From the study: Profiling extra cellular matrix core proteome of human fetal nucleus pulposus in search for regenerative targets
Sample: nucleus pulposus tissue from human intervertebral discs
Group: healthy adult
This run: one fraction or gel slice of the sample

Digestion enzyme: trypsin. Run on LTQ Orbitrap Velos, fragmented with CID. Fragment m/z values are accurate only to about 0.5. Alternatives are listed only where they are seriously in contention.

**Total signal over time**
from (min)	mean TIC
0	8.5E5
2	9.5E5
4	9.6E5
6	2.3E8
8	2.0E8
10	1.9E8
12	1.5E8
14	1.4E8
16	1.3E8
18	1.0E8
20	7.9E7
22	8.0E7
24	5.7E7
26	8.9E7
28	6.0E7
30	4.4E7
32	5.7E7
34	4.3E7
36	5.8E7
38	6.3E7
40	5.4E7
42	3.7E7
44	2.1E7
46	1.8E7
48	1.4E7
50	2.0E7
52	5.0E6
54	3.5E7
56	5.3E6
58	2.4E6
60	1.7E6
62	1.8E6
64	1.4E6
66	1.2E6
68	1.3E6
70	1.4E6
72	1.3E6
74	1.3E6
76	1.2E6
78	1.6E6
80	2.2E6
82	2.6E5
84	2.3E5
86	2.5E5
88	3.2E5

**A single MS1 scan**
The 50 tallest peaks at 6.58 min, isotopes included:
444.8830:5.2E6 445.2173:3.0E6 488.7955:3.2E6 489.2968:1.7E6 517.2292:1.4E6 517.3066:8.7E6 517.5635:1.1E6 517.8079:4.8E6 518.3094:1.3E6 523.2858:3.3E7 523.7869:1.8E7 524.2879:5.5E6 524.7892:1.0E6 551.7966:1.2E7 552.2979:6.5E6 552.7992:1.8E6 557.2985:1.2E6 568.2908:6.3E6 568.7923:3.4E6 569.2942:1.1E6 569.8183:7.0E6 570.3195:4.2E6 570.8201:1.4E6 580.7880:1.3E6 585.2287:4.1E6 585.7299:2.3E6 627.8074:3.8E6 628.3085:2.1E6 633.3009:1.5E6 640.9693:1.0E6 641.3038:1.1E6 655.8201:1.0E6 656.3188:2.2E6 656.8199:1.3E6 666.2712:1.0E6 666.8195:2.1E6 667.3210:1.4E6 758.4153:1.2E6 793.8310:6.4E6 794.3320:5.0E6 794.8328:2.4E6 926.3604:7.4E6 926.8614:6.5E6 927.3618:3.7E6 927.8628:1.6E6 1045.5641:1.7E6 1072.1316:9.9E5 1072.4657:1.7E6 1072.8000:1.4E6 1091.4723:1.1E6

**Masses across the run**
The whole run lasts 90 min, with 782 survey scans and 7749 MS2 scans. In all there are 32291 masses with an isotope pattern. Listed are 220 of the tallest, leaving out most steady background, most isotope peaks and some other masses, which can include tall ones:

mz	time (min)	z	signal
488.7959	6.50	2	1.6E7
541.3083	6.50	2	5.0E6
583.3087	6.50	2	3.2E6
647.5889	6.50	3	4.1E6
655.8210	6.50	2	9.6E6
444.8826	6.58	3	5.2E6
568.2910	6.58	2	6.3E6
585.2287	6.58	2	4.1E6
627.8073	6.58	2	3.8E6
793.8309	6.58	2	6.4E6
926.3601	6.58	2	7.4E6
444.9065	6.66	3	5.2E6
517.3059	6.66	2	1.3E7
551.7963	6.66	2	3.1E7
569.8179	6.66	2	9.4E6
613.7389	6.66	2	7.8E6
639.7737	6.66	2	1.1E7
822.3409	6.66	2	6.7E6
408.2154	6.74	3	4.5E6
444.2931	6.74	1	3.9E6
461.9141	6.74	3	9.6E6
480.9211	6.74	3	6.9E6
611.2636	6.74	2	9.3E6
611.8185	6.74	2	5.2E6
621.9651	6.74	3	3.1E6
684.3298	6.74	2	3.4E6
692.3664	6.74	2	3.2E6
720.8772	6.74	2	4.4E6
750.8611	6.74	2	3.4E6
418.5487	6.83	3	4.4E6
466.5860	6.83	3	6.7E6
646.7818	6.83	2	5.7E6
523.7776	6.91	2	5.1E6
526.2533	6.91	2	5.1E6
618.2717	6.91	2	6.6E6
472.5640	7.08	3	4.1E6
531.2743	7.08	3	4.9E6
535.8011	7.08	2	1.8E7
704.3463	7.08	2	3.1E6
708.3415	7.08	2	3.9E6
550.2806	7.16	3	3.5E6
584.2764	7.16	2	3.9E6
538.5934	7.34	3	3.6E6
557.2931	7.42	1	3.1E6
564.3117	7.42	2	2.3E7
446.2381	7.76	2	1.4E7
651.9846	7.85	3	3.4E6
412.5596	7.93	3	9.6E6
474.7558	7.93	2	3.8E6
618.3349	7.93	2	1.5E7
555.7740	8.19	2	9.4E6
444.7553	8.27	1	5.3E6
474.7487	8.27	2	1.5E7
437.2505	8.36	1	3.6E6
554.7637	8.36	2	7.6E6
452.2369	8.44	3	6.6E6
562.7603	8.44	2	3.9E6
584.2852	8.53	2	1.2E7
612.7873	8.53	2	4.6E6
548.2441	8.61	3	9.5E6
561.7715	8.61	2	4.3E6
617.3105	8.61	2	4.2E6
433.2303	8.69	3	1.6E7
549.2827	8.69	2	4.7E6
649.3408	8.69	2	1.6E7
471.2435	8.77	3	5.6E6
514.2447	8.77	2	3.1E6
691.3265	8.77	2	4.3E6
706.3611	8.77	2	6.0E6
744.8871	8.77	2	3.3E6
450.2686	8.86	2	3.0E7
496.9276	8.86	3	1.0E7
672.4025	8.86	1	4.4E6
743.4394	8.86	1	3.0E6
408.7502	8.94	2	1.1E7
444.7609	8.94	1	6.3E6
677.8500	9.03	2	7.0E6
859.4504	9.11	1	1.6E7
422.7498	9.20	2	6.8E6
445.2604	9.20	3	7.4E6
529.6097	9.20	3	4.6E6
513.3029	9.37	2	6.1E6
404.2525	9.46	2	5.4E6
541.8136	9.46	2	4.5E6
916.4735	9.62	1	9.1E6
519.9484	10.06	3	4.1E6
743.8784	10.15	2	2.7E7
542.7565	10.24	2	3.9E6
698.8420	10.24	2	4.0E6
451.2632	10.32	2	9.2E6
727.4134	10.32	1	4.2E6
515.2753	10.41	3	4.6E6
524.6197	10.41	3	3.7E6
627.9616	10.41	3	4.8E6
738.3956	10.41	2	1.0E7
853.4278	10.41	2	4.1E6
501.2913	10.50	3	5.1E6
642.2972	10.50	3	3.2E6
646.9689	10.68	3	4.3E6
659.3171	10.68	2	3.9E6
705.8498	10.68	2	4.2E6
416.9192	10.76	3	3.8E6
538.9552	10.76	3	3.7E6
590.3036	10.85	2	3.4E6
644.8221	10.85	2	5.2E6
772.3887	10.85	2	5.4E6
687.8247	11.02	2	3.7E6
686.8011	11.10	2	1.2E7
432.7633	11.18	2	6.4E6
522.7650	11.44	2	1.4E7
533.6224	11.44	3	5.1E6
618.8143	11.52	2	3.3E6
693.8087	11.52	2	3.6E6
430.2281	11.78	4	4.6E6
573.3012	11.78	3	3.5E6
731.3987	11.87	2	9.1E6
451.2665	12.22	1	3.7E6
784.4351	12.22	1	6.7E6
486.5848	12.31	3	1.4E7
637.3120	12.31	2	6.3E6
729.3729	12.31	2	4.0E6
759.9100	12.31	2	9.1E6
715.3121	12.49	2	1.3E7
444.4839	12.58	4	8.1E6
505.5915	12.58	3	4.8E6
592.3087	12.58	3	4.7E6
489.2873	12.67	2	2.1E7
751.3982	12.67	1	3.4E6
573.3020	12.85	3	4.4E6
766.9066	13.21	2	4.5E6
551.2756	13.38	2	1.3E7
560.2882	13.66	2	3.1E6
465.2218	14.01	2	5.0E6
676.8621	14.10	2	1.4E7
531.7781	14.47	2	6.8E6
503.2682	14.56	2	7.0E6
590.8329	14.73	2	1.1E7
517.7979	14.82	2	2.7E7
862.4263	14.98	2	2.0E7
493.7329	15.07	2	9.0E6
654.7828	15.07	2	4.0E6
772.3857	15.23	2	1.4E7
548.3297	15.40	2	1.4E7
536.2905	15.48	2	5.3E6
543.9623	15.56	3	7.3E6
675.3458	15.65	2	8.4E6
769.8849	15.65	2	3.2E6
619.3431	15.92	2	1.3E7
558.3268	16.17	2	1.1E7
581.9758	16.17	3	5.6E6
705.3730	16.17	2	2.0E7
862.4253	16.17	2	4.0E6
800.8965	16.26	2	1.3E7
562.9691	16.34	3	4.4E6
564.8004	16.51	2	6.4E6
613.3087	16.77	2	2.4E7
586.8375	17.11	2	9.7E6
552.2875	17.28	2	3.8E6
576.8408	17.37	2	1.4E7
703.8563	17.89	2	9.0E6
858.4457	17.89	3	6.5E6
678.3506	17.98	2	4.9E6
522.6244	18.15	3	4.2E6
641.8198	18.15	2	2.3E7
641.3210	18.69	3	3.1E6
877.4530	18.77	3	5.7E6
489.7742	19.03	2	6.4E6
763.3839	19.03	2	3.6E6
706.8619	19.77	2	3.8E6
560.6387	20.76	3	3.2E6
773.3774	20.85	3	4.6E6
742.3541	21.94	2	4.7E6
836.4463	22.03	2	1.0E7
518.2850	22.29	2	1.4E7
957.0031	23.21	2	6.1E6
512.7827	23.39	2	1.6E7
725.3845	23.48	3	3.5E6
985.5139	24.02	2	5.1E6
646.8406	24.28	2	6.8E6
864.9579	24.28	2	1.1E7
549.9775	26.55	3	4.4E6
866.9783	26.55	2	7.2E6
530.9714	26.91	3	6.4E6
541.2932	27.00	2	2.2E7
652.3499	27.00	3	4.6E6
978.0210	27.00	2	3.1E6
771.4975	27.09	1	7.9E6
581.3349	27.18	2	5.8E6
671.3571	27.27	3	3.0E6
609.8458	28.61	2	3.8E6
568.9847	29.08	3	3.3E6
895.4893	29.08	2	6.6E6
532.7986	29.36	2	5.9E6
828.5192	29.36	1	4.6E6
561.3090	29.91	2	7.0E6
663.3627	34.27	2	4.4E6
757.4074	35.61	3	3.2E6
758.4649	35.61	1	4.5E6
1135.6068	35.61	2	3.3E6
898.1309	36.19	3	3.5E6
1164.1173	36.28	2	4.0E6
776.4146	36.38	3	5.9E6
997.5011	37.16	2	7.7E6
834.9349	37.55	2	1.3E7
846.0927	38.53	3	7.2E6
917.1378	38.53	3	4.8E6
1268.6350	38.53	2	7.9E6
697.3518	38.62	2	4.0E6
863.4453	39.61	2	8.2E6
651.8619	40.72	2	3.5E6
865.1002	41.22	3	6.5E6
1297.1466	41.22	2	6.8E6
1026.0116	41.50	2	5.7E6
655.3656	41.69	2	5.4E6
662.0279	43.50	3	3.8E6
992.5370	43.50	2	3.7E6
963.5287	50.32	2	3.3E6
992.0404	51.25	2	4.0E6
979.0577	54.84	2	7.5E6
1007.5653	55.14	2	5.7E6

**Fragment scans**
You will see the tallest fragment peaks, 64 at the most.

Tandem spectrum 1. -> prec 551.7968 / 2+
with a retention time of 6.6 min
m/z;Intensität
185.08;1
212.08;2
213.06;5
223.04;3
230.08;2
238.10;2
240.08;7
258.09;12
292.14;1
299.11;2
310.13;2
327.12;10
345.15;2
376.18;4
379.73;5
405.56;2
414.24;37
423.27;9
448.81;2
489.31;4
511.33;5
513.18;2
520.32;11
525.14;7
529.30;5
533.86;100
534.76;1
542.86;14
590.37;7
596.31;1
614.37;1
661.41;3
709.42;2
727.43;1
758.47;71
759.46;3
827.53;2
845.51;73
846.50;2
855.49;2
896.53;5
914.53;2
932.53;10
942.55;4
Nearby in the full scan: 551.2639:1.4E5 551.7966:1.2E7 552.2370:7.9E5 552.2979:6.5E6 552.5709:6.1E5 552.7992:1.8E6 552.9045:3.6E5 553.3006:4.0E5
Proposed peptide: (cam)-LSSPATLNSR (80%); else something else (20%)
Source protein: Trypsin (P00761, Sus scrofa), a common contaminant, if the peptide is right
Interpreted peaks: 845.51 = y8, 758.47 = y7, 414.24 = a4 or y8-H2O 2+, 542.86 = p-H2O 2+, 258.09 = b2, 932.53 = y9, 327.12 = b3-H2O, 423.27 = y8 2+, 590.37 = y5, 240.08 = b2-H2O, 379.73 = y7 2+, 376.18 = y3, 489.31 = y4, 661.41 = y6, 759.46 = y7 isotope, 846.50 = y8 isotope, 230.08 = a2, 345.15 = b3, 914.53 = y9-H2O, 709.42 = b7-H2O, 596.31 = b6-H2O, 727.43 = b7, 614.37 = b6

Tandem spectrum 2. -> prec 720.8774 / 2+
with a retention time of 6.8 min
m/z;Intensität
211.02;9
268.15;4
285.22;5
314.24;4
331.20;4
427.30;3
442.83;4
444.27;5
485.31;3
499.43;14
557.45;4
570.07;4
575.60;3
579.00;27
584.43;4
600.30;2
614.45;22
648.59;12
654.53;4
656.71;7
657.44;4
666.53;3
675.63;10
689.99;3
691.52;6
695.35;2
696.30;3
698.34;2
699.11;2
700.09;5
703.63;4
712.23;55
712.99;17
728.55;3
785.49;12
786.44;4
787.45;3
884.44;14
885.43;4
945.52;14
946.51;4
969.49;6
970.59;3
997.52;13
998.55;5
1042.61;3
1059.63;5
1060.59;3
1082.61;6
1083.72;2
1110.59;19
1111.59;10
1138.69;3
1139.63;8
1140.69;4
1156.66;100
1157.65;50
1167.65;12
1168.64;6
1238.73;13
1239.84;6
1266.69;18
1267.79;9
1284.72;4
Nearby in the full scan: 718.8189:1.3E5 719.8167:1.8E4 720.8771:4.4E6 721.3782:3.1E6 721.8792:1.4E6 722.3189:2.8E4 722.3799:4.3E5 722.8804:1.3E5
Proposed peptide: (cam)-ARPNC(cam)GGNLLGVR (70%); else something else (30%)
Source protein: Aggrecan core protein (ACAN, P16112), if the peptide is right
Interpreted peaks: 1156.66 = y11, 712.23 = p-H2O 2+, 1157.65 = y11 isotope, 579.00 = y11 2+, 1110.59 = b10, 1266.69 = b12, 499.43 = b9 2+, 945.52 = y9, 884.44 = b8, 997.52 = b9, 1238.73 = a12, 1167.65 = b11, 785.49 = y8, 1111.59 = b10 isotope, 1267.79 = b12 isotope, 1139.63 = y11-NH3 or a11, 969.49 = a9, 1168.64 = b11 isotope, 1082.61 = a10, 444.27 = y4, 285.22 = b2, 1059.63 = y10, 998.55 = b9 isotope, 885.43 = b8 isotope, 654.53 = y6-NH3, 314.24 = y3-NH3, 557.45 = y5, 946.51 = y9 isotope, 331.20 = y3, 786.44 = y8 isotope, 268.15 = b2-NH3, 1042.61 = y10-NH3, 696.30 = b6-NH3, 1060.59 = y10 isotope, 427.30 = y4-NH3, 728.55 = y7, 695.35 = b6-H2O

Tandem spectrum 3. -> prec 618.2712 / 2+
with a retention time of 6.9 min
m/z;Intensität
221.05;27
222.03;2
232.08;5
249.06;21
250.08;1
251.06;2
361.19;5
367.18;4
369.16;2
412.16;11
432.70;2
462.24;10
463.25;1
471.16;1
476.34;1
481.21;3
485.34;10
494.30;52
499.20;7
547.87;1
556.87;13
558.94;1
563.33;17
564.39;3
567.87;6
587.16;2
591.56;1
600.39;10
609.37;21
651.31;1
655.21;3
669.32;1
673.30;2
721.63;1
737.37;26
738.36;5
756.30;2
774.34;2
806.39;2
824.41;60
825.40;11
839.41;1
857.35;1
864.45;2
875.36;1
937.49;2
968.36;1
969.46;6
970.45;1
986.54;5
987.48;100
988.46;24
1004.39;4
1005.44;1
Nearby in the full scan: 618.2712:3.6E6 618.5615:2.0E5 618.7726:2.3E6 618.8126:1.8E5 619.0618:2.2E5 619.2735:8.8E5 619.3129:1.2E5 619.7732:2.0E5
Proposed peptide: TFYSC(pam)TTEGR (90%)
Source protein: Fibronectin (FN1, P02751)
Interpreted peaks: 987.48 = y8, 824.41 = y7, 494.30 = y8 2+, 221.05 = a2, 737.37 = y6, 988.46 = y8 isotope, 609.37 = p-H2O 2+, 249.06 = b2, 563.33 = y5, 825.40 = y7 isotope, 412.16 = b3, 485.34 = y8-H2O 2+, 462.24 = y4, 499.20 = b4, 567.87 = y9 2+, 969.46 = y8-H2O, 738.36 = y6 isotope, 361.19 = y3, 986.54 = b8-H2O, 1004.39 = b8, 481.21 = b4-H2O, 564.39 = y5 isotope, 655.21 = b5-H2O, 806.39 = y7-H2O, 673.30 = b5, 774.34 = b6, 463.25 = y4 isotope, 1005.44 = b8 isotope

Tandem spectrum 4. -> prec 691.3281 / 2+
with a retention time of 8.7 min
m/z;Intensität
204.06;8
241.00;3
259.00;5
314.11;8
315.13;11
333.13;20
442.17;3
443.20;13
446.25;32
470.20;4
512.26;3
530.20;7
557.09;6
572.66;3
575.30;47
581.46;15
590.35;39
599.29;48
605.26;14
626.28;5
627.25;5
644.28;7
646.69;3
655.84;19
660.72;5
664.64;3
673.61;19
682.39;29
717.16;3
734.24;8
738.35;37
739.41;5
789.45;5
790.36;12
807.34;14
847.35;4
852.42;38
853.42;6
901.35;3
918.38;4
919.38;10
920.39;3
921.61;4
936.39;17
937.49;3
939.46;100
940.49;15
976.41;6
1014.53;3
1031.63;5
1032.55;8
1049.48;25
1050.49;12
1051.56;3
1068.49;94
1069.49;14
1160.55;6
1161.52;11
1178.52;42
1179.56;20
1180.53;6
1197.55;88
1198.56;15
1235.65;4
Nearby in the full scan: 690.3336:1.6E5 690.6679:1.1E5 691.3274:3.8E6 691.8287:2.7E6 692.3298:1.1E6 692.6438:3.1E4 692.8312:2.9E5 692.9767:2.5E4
Proposed peptide: ALEESNYELEGK (99%)
Source protein: Keratin, type I cytoskeletal 10 (KRT10, P13645) (or a close relative), a common contaminant
Interpreted peaks: 939.46 = y8, 1068.49 = y9, 1197.55 = y10, 599.29 = y10 2+, 575.30 = y5, 1178.52 = b10, 590.35 = y10-H2O 2+, 852.42 = y7, 738.35 = y6, 446.25 = y4, 682.39 = p-H2O 2+, 1049.48 = b9, 333.13 = y3, 655.84 = y11 2+, 936.39 = b8, 1198.56 = y10 isotope, 940.49 = y8 isotope, 1069.49 = y9 isotope, 807.34 = b7, 443.20 = b4, 790.36 = b7-NH3, 315.13 = y3-H2O, 1161.52 = b10-NH3, 919.38 = b8-NH3, 204.06 = y2, 1032.55 = b9-NH3, 314.11 = b3, 644.28 = b6, 530.20 = b5, 853.42 = y7 isotope, 1160.55 = b10-H2O, 627.25 = b6-NH3, 739.41 = y6 isotope, 789.45 = b7-H2O, 626.28 = b6-H2O, 470.20 = y8 2+, 918.38 = b8-H2O, 1235.65 = b11, 512.26 = b5-H2O, 937.49 = b8 isotope, 920.39 = b8-NH3 isotope

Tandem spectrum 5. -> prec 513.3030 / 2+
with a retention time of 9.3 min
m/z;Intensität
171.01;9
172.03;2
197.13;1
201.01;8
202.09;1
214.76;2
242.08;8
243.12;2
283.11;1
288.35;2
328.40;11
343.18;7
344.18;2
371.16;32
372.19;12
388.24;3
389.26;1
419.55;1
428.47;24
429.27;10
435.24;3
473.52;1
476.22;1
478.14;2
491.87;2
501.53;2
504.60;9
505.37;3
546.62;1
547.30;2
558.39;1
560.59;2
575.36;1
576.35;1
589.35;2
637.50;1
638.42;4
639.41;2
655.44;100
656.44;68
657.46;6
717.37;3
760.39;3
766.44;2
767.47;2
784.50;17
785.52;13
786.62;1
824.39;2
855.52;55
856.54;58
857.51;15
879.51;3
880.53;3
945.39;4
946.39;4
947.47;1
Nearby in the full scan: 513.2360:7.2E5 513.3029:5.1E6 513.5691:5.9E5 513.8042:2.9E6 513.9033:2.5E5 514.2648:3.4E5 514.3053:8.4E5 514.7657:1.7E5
Proposed peptide: AVAEPGIQLK (99%)
Source protein: Cartilage oligomeric matrix protein (COMP, P49747) (or a close relative)
Interpreted peaks: 655.44 = y6, 855.52 = y8, 371.16 = b4, 428.47 = y8 2+, 784.50 = y7, 328.40 = y6 2+, 504.60 = p-H2O 2+, 171.01 = b2, 242.08 = b3, 343.18 = a4, 879.51 = b9, 388.24 = y3, 501.53 = y4

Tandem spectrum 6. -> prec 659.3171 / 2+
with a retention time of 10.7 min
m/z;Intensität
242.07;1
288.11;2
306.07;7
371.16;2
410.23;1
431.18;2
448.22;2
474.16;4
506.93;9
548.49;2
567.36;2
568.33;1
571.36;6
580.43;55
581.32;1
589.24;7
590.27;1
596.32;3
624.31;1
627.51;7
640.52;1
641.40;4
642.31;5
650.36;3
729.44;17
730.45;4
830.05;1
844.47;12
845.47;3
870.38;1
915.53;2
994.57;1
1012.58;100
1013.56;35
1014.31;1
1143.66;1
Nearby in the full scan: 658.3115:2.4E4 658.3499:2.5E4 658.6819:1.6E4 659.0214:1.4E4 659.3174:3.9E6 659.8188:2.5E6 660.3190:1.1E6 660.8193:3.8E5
Proposed peptide: SAM(ox)PADAPLC(cam)LR (99%)
Source protein: Fibromodulin (FMOD, Q06828)
Interpreted peaks: 1012.58 = y9, 580.43 = y10 2+, 1013.56 = y9 isotope, 729.44 = y6, 844.47 = y7, 506.93 = y9 2+, 306.07 = b3, 589.24 = b6, 642.31 = b7-H2O, 730.45 = y6 isotope, 474.16 = b5, 641.40 = y5-NH3, 845.47 = y7 isotope, 650.36 = p-H2O 2+, 915.53 = y8, 448.22 = y3, 870.38 = b9, 590.27 = b6 isotope, 994.57 = y9-H2O

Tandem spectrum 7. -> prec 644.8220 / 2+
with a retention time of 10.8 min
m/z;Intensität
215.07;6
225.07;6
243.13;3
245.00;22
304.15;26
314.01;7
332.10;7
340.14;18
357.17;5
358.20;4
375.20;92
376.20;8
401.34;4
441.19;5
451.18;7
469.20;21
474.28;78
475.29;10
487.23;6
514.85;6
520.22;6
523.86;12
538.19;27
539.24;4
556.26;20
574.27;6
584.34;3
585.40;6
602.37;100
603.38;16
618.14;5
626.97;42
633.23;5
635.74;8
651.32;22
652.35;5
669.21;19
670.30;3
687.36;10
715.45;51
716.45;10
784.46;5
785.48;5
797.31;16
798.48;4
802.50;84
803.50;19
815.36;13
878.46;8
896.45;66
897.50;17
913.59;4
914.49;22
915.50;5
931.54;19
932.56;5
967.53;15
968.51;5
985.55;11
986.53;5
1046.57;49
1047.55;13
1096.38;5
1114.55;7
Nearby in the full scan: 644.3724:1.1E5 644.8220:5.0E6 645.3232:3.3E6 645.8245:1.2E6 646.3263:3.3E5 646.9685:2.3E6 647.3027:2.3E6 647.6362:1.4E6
Proposed peptide: ELDESLQVAER (99%)
Source protein: Clusterin (CLU, P10909)
Interpreted peaks: 602.37 = y5, 375.20 = y3, 802.50 = y7, 474.28 = y4, 896.45 = b8-H2O, 715.45 = y6, 1046.57 = y9, 304.15 = y2, 914.49 = b8, 469.20 = b4-H2O, 556.26 = b5-H2O, 803.50 = y7 isotope, 931.54 = y8, 340.14 = b3-H2O, 797.31 = b7-H2O, 603.38 = y5 isotope, 967.53 = b9-H2O, 1047.55 = y9 isotope, 815.36 = b7, 523.86 = y9 2+, 985.55 = b9, 716.45 = y6 isotope, 687.36 = b6, 475.29 = y4 isotope, 376.20 = y3 isotope, 1114.55 = b10, 487.23 = b4, 574.27 = b5, 585.40 = y5-NH3, 225.07 = b2-H2O, 785.48 = y7-NH3, 784.46 = y7-H2O, 932.56 = y8 isotope, 357.17 = y3-H2O, 915.50 = b8 isotope, 986.53 = b9 isotope, 913.59 = y8-H2O, 243.13 = b2, 584.34 = y5-H2O

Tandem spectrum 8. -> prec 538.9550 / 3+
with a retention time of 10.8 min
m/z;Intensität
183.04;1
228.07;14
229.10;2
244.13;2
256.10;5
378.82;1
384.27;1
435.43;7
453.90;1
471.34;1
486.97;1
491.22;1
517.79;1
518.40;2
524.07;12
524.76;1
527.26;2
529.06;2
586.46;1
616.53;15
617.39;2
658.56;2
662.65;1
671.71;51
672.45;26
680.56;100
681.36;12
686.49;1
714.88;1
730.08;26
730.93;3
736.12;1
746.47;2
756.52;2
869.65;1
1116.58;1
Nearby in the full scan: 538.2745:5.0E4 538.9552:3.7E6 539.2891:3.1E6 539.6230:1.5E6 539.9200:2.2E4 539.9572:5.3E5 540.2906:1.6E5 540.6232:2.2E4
Proposed peptide: (cam)-VVQC(cam)SDLGLDKVPK (85%); else something else (15%)
Source protein: Decorin (DCN, P07585)
Interpreted peaks: 680.56 = y12 2+, 671.71 = y12-H2O 2+ or y12-NH3 2+, 730.08 = y13 2+, 616.53 = y11 2+, 228.07 = a2, 435.43 = y8 2+, 256.10 = b2, 244.13 = y2, 756.52 = y7, 746.47 = b6, 384.27 = b3

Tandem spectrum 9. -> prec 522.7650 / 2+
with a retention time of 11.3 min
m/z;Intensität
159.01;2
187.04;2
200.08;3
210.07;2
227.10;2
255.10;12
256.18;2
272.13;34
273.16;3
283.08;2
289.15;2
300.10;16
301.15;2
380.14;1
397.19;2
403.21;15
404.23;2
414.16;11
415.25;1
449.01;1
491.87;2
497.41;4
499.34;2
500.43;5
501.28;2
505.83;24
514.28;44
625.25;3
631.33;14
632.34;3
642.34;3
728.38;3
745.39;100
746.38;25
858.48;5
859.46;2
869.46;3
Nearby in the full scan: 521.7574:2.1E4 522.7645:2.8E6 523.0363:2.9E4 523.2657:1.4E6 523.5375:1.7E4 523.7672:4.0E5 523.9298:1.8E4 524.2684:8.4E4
Proposed peptide: WINLDNNR (99%)
Source protein: Prolargin (PRELP, P51888)
Interpreted peaks: 745.39 = y6, 272.13 = a2, 746.38 = y6 isotope, 300.10 = b2, 403.21 = y3, 631.33 = y5, 414.16 = b3, 858.48 = y7, 625.25 = b5-NH3, 632.34 = y5 isotope, 642.34 = b5, 499.34 = a4, 289.15 = y2, 397.19 = b3-NH3, 404.23 = y3 isotope, 859.46 = y7 isotope, 415.25 = b3 isotope

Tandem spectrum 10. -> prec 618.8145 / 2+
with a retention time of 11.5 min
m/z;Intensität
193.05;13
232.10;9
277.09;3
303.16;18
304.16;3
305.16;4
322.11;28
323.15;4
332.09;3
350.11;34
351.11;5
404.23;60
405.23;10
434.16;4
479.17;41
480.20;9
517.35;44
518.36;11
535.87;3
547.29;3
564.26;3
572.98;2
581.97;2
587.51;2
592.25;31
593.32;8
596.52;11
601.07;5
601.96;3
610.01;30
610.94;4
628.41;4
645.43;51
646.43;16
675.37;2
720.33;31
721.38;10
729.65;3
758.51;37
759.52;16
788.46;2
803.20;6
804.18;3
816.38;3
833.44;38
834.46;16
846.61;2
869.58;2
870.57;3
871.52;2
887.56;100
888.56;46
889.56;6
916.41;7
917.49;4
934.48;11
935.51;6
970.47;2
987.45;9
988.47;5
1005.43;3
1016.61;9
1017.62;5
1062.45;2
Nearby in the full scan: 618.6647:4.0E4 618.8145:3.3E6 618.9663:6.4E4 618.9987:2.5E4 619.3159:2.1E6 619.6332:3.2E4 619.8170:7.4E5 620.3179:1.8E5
Proposed peptide: (cam)-YEELQITAGR (85%); else something else (15%)
Source protein: Keratin, type II cytoskeletal 1 (KRT1, P04264) (or a close relative), a common contaminant
Interpreted peaks: 887.56 = y8, 404.23 = y4, 645.43 = y6, 888.56 = y8 isotope, 517.35 = y5, 479.17 = b3, 833.44 = b6, 758.51 = y7, 350.11 = b2, 592.25 = b4, 720.33 = b5, 610.01 = p-H2O 2+, 322.11 = a2, 303.16 = y3, 646.43 = y6 isotope, 759.52 = y7 isotope, 834.46 = b6 isotope, 193.05 = a1, 934.48 = b7, 518.36 = y5 isotope, 405.23 = y4 isotope, 721.38 = b5 isotope, 987.45 = b8-H2O, 232.10 = y2, 1016.61 = y9, 480.20 = b3 isotope, 593.32 = b4 isotope, 916.41 = b7-H2O, 935.51 = b7 isotope, 1017.62 = y9 isotope, 351.11 = b2 isotope, 628.41 = y6-NH3, 870.57 = y8-NH3, 564.26 = a4, 1005.43 = b8, 816.38 = b6-NH3, 332.09 = b2-H2O, 871.52 = y8-NH3 isotope, 869.58 = y8-H2O, 1062.45 = b9

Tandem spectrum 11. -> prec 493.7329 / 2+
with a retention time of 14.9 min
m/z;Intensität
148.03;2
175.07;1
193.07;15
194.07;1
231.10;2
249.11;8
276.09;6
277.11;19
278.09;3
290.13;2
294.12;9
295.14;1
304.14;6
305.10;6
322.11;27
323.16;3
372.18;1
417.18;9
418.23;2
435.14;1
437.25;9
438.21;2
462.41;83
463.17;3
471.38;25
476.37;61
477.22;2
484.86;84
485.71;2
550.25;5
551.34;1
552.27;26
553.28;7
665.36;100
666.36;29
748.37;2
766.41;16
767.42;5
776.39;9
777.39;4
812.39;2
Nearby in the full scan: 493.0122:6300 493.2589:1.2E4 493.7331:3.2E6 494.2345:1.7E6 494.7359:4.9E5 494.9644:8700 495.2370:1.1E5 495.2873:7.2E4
Proposed peptide: GTYDLDFR (55%); else GTYLDDFR (40%)
Two adjacent residues could be the other way round.
Source protein: RNA-binding protein 6 (RBM6, P78332), if the peptide is right
Interpreted peaks (first sequence): 665.36 = y5, 484.86 = p-H2O 2+, 666.36 = y5 isotope, 322.11 = b3 or y2, 437.25 = y3 or b4, 294.12 = a3, 812.39 = b7

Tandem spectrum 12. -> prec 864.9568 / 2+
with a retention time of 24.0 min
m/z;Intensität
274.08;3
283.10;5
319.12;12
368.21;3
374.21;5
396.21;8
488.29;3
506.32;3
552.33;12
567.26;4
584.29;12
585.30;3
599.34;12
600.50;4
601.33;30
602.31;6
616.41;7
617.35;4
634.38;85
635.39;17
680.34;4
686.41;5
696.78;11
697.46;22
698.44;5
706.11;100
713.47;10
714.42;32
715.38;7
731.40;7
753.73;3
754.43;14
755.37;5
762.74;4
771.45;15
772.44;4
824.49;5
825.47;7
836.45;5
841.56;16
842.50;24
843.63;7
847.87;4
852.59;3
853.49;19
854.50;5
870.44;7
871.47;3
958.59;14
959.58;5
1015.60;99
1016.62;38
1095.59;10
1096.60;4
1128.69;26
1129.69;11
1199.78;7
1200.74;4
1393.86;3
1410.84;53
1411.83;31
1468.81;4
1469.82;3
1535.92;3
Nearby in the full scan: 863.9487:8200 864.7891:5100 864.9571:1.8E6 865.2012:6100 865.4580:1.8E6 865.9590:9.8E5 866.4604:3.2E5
Proposed peptide: (cam)-FNPNAIGVPQPYLNK (60%); else something else (40%)
Source protein: Cartilage intermediate layer protein 1 (CILP, O75339), if the peptide is right
Interpreted peaks: 706.11 = y13 2+, 1015.60 = y9, 634.38 = y5, 1410.84 = y13, 1016.62 = y9 isotope, 714.42 = b6, 1411.83 = y13 isotope, 601.33 = b5, 1128.69 = y10, 842.50 = y7-NH3 or a8, 697.46 = b6-NH3, 853.49 = b8-NH3, 635.39 = y5 isotope, 771.45 = b7, 754.43 = b7-NH3, 958.59 = y8, 584.29 = b5-NH3, 319.12 = b2, 1129.69 = y10 isotope, 1095.59 = b10, 870.44 = b8, 715.38 = b6 isotope, 1199.78 = y11, 616.41 = y5-H2O, 602.31 = b5 isotope, 686.41 = a6, 374.21 = y3, 755.37 = b7-NH3 isotope, 854.50 = b8-NH3 isotope, 698.44 = b6-NH3 isotope, 959.58 = y8 isotope, 772.44 = b7 isotope, 1200.74 = y11 isotope, 1468.81 = b13, 1096.60 = b10 isotope, 852.59 = b8-H2O, 585.30 = b5-NH3 isotope, 1393.86 = y13-NH3, 871.47 = b8 isotope, 1469.82 = b13 isotope

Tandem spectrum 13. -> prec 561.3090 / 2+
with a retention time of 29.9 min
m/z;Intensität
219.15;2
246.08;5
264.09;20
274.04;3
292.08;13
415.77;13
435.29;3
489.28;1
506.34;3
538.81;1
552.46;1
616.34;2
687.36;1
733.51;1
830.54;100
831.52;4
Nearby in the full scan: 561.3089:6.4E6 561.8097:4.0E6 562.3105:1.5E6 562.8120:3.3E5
Proposed peptide: KYPNLM(ox)ALR (90%)
Source protein: Zinc finger protein 646 (ZNF646, O15015)
Interpreted peaks: 830.54 = y7, 264.09 = a2, 292.08 = b2, 415.77 = y7 2+, 831.52 = y7 isotope, 274.04 = b2-H2O, 506.34 = y4, 616.34 = b5

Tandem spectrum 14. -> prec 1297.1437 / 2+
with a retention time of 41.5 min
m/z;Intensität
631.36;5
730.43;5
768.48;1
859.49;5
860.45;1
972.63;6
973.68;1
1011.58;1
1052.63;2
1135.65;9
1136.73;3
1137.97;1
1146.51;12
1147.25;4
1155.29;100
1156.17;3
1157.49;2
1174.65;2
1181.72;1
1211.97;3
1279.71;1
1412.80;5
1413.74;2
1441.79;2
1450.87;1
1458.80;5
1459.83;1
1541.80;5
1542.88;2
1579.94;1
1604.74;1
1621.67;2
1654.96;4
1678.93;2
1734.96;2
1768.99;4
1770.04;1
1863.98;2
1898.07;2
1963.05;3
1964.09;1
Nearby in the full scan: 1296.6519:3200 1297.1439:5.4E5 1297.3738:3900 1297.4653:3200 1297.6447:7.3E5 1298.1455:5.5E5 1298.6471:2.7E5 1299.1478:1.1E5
Proposed peptide: (cam)-NIPTVNENLENYYLEVNQLEK (85%); else something else (15%)
Source protein: Lumican (LUM, P51884)
Interpreted peaks: 1155.29 = y19 2+, 1146.51 = y19-H2O 2+ or y19-NH3 2+, 1135.65 = y9, 972.63 = y8, 1541.80 = y12, 631.36 = y5, 859.49 = y7, 1412.80 = y11, 730.43 = y6, 1458.80 = b12, 1768.99 = y14, 1654.96 = y13, 1963.05 = b16, 1211.97 = y20 2+, 1136.73 = y9 isotope, 1413.74 = y11 isotope, 1898.07 = y15, 1542.88 = y12 isotope, 1734.96 = b14, 1863.98 = b15, 1052.63 = b9, 1441.79 = b12-NH3, 860.45 = y7 isotope, 1964.09 = b16 isotope, 1770.04 = y14 isotope, 1459.83 = b12 isotope, 973.68 = y8 isotope, 1181.72 = b10

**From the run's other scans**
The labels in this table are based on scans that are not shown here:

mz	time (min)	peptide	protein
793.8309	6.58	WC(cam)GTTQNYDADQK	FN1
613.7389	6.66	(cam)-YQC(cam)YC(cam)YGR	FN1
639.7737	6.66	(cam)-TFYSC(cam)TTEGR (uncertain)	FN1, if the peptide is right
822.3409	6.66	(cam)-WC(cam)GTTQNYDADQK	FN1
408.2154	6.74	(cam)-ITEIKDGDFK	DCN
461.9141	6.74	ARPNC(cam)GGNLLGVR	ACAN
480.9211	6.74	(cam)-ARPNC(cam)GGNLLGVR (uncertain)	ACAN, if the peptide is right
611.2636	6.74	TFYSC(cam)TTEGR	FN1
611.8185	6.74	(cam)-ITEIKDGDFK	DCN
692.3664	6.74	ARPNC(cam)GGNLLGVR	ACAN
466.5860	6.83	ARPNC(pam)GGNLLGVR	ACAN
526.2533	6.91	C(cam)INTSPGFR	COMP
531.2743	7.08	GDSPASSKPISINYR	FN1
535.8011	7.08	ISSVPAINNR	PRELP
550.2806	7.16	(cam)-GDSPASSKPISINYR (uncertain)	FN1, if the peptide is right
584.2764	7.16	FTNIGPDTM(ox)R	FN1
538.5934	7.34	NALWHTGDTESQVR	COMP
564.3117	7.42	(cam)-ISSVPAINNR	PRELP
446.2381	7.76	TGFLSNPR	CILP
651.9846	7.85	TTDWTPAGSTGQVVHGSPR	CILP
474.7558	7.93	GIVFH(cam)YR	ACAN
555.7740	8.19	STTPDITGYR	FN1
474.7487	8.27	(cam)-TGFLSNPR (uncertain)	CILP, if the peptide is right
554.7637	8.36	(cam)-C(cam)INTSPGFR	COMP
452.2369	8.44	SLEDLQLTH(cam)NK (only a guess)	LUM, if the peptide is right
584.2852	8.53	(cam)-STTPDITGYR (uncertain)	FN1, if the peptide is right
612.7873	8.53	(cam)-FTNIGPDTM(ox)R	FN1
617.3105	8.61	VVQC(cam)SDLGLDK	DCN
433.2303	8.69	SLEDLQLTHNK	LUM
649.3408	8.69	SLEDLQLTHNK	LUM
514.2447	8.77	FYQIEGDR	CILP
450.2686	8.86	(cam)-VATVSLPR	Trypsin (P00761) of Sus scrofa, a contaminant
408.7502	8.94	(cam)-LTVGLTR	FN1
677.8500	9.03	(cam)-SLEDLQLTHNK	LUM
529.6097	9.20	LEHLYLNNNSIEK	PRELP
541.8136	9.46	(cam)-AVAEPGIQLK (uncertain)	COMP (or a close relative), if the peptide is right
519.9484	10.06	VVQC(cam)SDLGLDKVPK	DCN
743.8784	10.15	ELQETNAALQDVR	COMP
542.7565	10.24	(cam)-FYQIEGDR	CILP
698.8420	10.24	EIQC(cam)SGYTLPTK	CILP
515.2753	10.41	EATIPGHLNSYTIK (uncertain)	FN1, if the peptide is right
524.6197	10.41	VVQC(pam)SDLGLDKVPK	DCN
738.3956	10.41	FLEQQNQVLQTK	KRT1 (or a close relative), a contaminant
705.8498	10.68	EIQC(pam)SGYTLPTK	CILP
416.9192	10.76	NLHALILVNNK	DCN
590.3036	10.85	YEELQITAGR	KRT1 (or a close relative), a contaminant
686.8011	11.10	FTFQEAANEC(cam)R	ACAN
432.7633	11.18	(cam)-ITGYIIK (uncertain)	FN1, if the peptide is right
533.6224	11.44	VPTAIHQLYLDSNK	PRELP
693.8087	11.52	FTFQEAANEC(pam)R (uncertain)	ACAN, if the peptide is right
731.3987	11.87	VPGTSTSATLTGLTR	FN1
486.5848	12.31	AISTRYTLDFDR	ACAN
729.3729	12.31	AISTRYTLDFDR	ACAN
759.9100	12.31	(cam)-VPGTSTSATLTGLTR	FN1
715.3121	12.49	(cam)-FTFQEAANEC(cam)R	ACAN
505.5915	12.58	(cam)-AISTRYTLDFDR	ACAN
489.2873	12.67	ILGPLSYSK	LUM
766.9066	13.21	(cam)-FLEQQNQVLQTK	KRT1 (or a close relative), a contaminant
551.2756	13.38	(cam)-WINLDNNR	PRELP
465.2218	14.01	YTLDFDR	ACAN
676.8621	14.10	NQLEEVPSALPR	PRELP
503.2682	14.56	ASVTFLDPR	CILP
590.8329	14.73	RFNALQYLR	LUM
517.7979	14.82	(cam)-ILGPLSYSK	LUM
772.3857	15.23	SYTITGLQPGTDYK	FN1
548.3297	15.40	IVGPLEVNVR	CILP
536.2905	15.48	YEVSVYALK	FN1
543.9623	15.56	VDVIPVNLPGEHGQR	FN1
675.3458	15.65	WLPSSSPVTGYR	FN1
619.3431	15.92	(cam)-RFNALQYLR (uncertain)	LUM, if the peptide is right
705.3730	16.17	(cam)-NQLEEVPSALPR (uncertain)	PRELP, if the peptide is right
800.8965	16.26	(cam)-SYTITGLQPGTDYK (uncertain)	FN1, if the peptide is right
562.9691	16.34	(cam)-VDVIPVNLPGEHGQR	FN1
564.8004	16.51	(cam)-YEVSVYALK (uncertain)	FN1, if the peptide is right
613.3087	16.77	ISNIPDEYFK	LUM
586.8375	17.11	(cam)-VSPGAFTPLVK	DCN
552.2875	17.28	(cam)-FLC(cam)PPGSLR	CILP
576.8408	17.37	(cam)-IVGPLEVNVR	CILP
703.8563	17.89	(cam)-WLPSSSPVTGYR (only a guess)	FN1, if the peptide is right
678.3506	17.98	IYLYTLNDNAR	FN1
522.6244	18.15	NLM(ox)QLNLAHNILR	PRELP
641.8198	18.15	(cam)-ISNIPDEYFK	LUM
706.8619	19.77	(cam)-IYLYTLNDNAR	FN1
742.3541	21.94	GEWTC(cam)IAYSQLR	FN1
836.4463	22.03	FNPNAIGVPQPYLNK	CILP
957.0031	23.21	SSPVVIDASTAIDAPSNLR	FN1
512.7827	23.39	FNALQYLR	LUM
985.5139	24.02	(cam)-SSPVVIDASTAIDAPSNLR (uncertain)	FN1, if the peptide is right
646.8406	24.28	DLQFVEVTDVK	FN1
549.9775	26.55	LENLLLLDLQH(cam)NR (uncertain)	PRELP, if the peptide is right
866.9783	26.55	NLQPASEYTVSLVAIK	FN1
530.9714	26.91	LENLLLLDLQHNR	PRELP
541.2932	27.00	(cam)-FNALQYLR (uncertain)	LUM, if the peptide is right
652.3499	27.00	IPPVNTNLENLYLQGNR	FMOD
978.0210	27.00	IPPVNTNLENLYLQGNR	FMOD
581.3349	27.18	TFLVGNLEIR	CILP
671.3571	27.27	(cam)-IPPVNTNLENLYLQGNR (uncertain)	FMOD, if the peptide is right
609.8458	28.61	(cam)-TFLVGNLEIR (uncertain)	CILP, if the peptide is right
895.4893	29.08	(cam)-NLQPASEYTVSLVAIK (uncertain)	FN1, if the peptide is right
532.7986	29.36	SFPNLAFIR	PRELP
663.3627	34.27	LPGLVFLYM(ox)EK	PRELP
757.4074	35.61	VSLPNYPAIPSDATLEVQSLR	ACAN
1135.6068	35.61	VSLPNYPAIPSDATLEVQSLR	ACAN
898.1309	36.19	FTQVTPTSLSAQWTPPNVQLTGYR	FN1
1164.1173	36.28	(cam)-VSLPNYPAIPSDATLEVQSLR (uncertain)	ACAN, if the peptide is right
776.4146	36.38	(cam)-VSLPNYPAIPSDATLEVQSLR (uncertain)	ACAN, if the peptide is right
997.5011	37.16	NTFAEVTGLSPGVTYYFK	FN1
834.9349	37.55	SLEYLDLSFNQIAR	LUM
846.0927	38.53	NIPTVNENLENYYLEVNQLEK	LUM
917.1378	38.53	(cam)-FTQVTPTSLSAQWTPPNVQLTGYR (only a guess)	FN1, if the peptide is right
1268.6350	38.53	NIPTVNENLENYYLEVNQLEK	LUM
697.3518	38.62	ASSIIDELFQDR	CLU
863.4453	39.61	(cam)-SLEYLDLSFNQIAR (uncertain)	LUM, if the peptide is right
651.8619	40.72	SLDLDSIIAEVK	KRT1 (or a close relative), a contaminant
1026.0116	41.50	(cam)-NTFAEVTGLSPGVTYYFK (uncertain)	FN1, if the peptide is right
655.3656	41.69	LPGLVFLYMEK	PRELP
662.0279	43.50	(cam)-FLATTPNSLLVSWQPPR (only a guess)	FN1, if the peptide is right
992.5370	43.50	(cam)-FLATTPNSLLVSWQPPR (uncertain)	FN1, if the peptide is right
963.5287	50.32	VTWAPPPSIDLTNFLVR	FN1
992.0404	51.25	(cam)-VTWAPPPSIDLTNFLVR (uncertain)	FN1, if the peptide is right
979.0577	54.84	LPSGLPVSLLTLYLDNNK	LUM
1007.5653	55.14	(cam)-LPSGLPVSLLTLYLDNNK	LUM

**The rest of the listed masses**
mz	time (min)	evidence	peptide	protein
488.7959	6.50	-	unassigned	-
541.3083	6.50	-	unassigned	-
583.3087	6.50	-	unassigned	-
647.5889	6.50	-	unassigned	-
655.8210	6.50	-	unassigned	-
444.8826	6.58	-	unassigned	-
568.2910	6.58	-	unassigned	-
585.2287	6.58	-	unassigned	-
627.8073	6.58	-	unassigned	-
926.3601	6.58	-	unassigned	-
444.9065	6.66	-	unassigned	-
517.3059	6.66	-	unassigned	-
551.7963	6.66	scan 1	(cam)-LSSPATLNSR (uncertain)	Trypsin (P00761) of Sus scrofa, a contaminant, if the peptide is right
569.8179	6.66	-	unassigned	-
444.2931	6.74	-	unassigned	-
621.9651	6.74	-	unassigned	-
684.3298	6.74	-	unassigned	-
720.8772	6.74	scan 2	(cam)-ARPNC(cam)GGNLLGVR (uncertain)	ACAN, if the peptide is right
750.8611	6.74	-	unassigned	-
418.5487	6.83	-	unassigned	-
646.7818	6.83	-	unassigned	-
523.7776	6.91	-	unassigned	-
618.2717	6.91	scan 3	TFYSC(pam)TTEGR	FN1
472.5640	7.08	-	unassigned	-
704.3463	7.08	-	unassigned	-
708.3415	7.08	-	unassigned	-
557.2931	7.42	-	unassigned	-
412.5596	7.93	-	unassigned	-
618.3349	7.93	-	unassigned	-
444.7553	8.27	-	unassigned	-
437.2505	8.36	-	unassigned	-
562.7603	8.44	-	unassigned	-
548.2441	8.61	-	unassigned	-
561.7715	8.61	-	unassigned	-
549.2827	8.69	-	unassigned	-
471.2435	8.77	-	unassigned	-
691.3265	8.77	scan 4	ALEESNYELEGK	KRT10 (or a close relative), a contaminant
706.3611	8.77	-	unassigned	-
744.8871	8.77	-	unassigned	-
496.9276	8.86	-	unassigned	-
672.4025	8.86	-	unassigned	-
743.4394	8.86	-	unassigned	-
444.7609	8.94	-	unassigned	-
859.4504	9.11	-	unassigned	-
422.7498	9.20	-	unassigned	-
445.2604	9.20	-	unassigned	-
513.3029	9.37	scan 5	AVAEPGIQLK	COMP (or a close relative)
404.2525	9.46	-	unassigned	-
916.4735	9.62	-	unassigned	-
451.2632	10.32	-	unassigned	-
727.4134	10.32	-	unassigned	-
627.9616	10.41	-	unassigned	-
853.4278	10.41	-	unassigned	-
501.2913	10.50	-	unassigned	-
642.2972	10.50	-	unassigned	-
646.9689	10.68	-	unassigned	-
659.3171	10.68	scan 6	SAM(ox)PADAPLC(cam)LR	FMOD
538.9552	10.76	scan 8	(cam)-VVQC(cam)SDLGLDKVPK	DCN
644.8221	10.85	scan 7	ELDESLQVAER	CLU
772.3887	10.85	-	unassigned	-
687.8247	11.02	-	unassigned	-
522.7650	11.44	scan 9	WINLDNNR	PRELP
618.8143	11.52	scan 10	(cam)-YEELQITAGR	KRT1 (or a close relative), a contaminant
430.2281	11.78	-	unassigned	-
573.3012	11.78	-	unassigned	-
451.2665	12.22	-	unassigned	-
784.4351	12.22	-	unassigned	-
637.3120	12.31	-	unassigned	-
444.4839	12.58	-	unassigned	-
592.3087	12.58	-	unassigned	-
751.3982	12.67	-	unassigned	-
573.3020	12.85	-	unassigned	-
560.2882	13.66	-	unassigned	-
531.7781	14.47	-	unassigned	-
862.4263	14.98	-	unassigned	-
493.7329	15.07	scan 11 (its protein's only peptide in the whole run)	GTYDLDFR (uncertain)	RBM6, if the peptide is right (rests on one peptide)
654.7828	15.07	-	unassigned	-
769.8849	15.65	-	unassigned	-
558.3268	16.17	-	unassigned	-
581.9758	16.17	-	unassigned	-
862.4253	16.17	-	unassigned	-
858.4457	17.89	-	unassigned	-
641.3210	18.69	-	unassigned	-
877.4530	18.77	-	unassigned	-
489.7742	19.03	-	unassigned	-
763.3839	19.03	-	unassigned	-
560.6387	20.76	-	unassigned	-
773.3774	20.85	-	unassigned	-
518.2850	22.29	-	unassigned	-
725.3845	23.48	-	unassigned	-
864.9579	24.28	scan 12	(cam)-FNPNAIGVPQPYLNK (uncertain)	CILP, if the peptide is right
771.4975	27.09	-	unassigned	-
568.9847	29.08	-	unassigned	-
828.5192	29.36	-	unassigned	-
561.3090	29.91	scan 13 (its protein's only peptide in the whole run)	KYPNLM(ox)ALR	ZNF646 (rests on one peptide)
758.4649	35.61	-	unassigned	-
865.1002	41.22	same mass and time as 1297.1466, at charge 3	(cam)-NIPTVNENLENYYLEVNQLEK	LUM
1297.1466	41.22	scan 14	(cam)-NIPTVNENLENYYLEVNQLEK	LUM

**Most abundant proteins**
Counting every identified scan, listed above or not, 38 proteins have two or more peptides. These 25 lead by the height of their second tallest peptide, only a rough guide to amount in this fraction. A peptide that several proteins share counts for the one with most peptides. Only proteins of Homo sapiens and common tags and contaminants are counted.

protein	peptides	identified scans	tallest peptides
Trypsin (P00761, Sus scrofa), a common contaminant	4	19	3.3E7 3.0E7 7.8E5
Lumican (LUM, P51884)	14	569	2.8E7 2.7E7 2.4E7
Prolargin (PRELP, P51888)	16	212	2.3E7 2.0E7 1.4E7
Cartilage intermediate layer protein 1 (CILP, O75339)	25	199	1.5E7 1.4E7 1.1E7
Aggrecan core protein (ACAN, P16112)	11	99	1.4E7 1.3E7 9.6E6
Fibronectin (FN1, P02751)	52	515	1.4E7 1.2E7 1.1E7
Cartilage oligomeric matrix protein (COMP, P49747)	22	150	2.7E7 9.6E6 8.9E6
Fibromodulin (FMOD, Q06828)	8	82	1.4E7 4.6E6 3.9E6
Decorin (DCN, P07585)	9	106	1.1E7 4.5E6 4.2E6
Clusterin (CLU, P10909)	7	36	5.2E6 4.0E6 1.9E6
Keratin, type II cytoskeletal 1 (KRT1, P04264), a common contaminant	17	69	1.0E7 3.5E6 3.4E6
Keratin, type I cytoskeletal 10 (KRT10, P13645), a common contaminant	13	31	4.3E6 3.1E6 2.9E6
Albumin (ALB, P02768)	15	51	3.4E6 2.4E6 2.2E6
Alpha-1-antitrypsin (SERPINA1, P01009)	4	29	2.2E6 1.8E6 8.1E5
Chondroadherin (CHAD, O15335)	8	42	2.2E6 1.6E6 1.5E6
Versican core protein (VCAN, P13611)	6	25	2.3E6 1.5E6 1.5E6
Keratin, type II cytoskeletal 2 epidermal (KRT2, P35908), a common contaminant	5	17	1.6E6 1.5E6 1.4E6
Proteoglycan 4 (PRG4, Q92954)	9	48	1.6E6 1.3E6 8.8E5
Mimecan (OGN, P20774)	6	25	1.7E6 1.3E6 6.1E5
Target of Nesh-SH3 (ABI3BP, Q7Z7G0)	8	24	1.3E6 1.0E6 8.9E5
Keratin, type I cytoskeletal 9 (KRT9, P35527), a common contaminant	7	23	1.4E6 1.0E6 6.5E5
Biglycan (BGN, P21810)	6	24	1.7E6 8.3E5 6.0E5
Serotransferrin (TF, P02787)	6	41	1.2E6 8.2E5 7.4E5
Collagen alpha-3(VI) chain (COL6A3, P12111)	12	31	1.2E6 6.0E5 5.0E5
Alpha-1-antichymotrypsin (SERPINA3, P01011)	4	11	8.7E5 5.1E5 4.9E5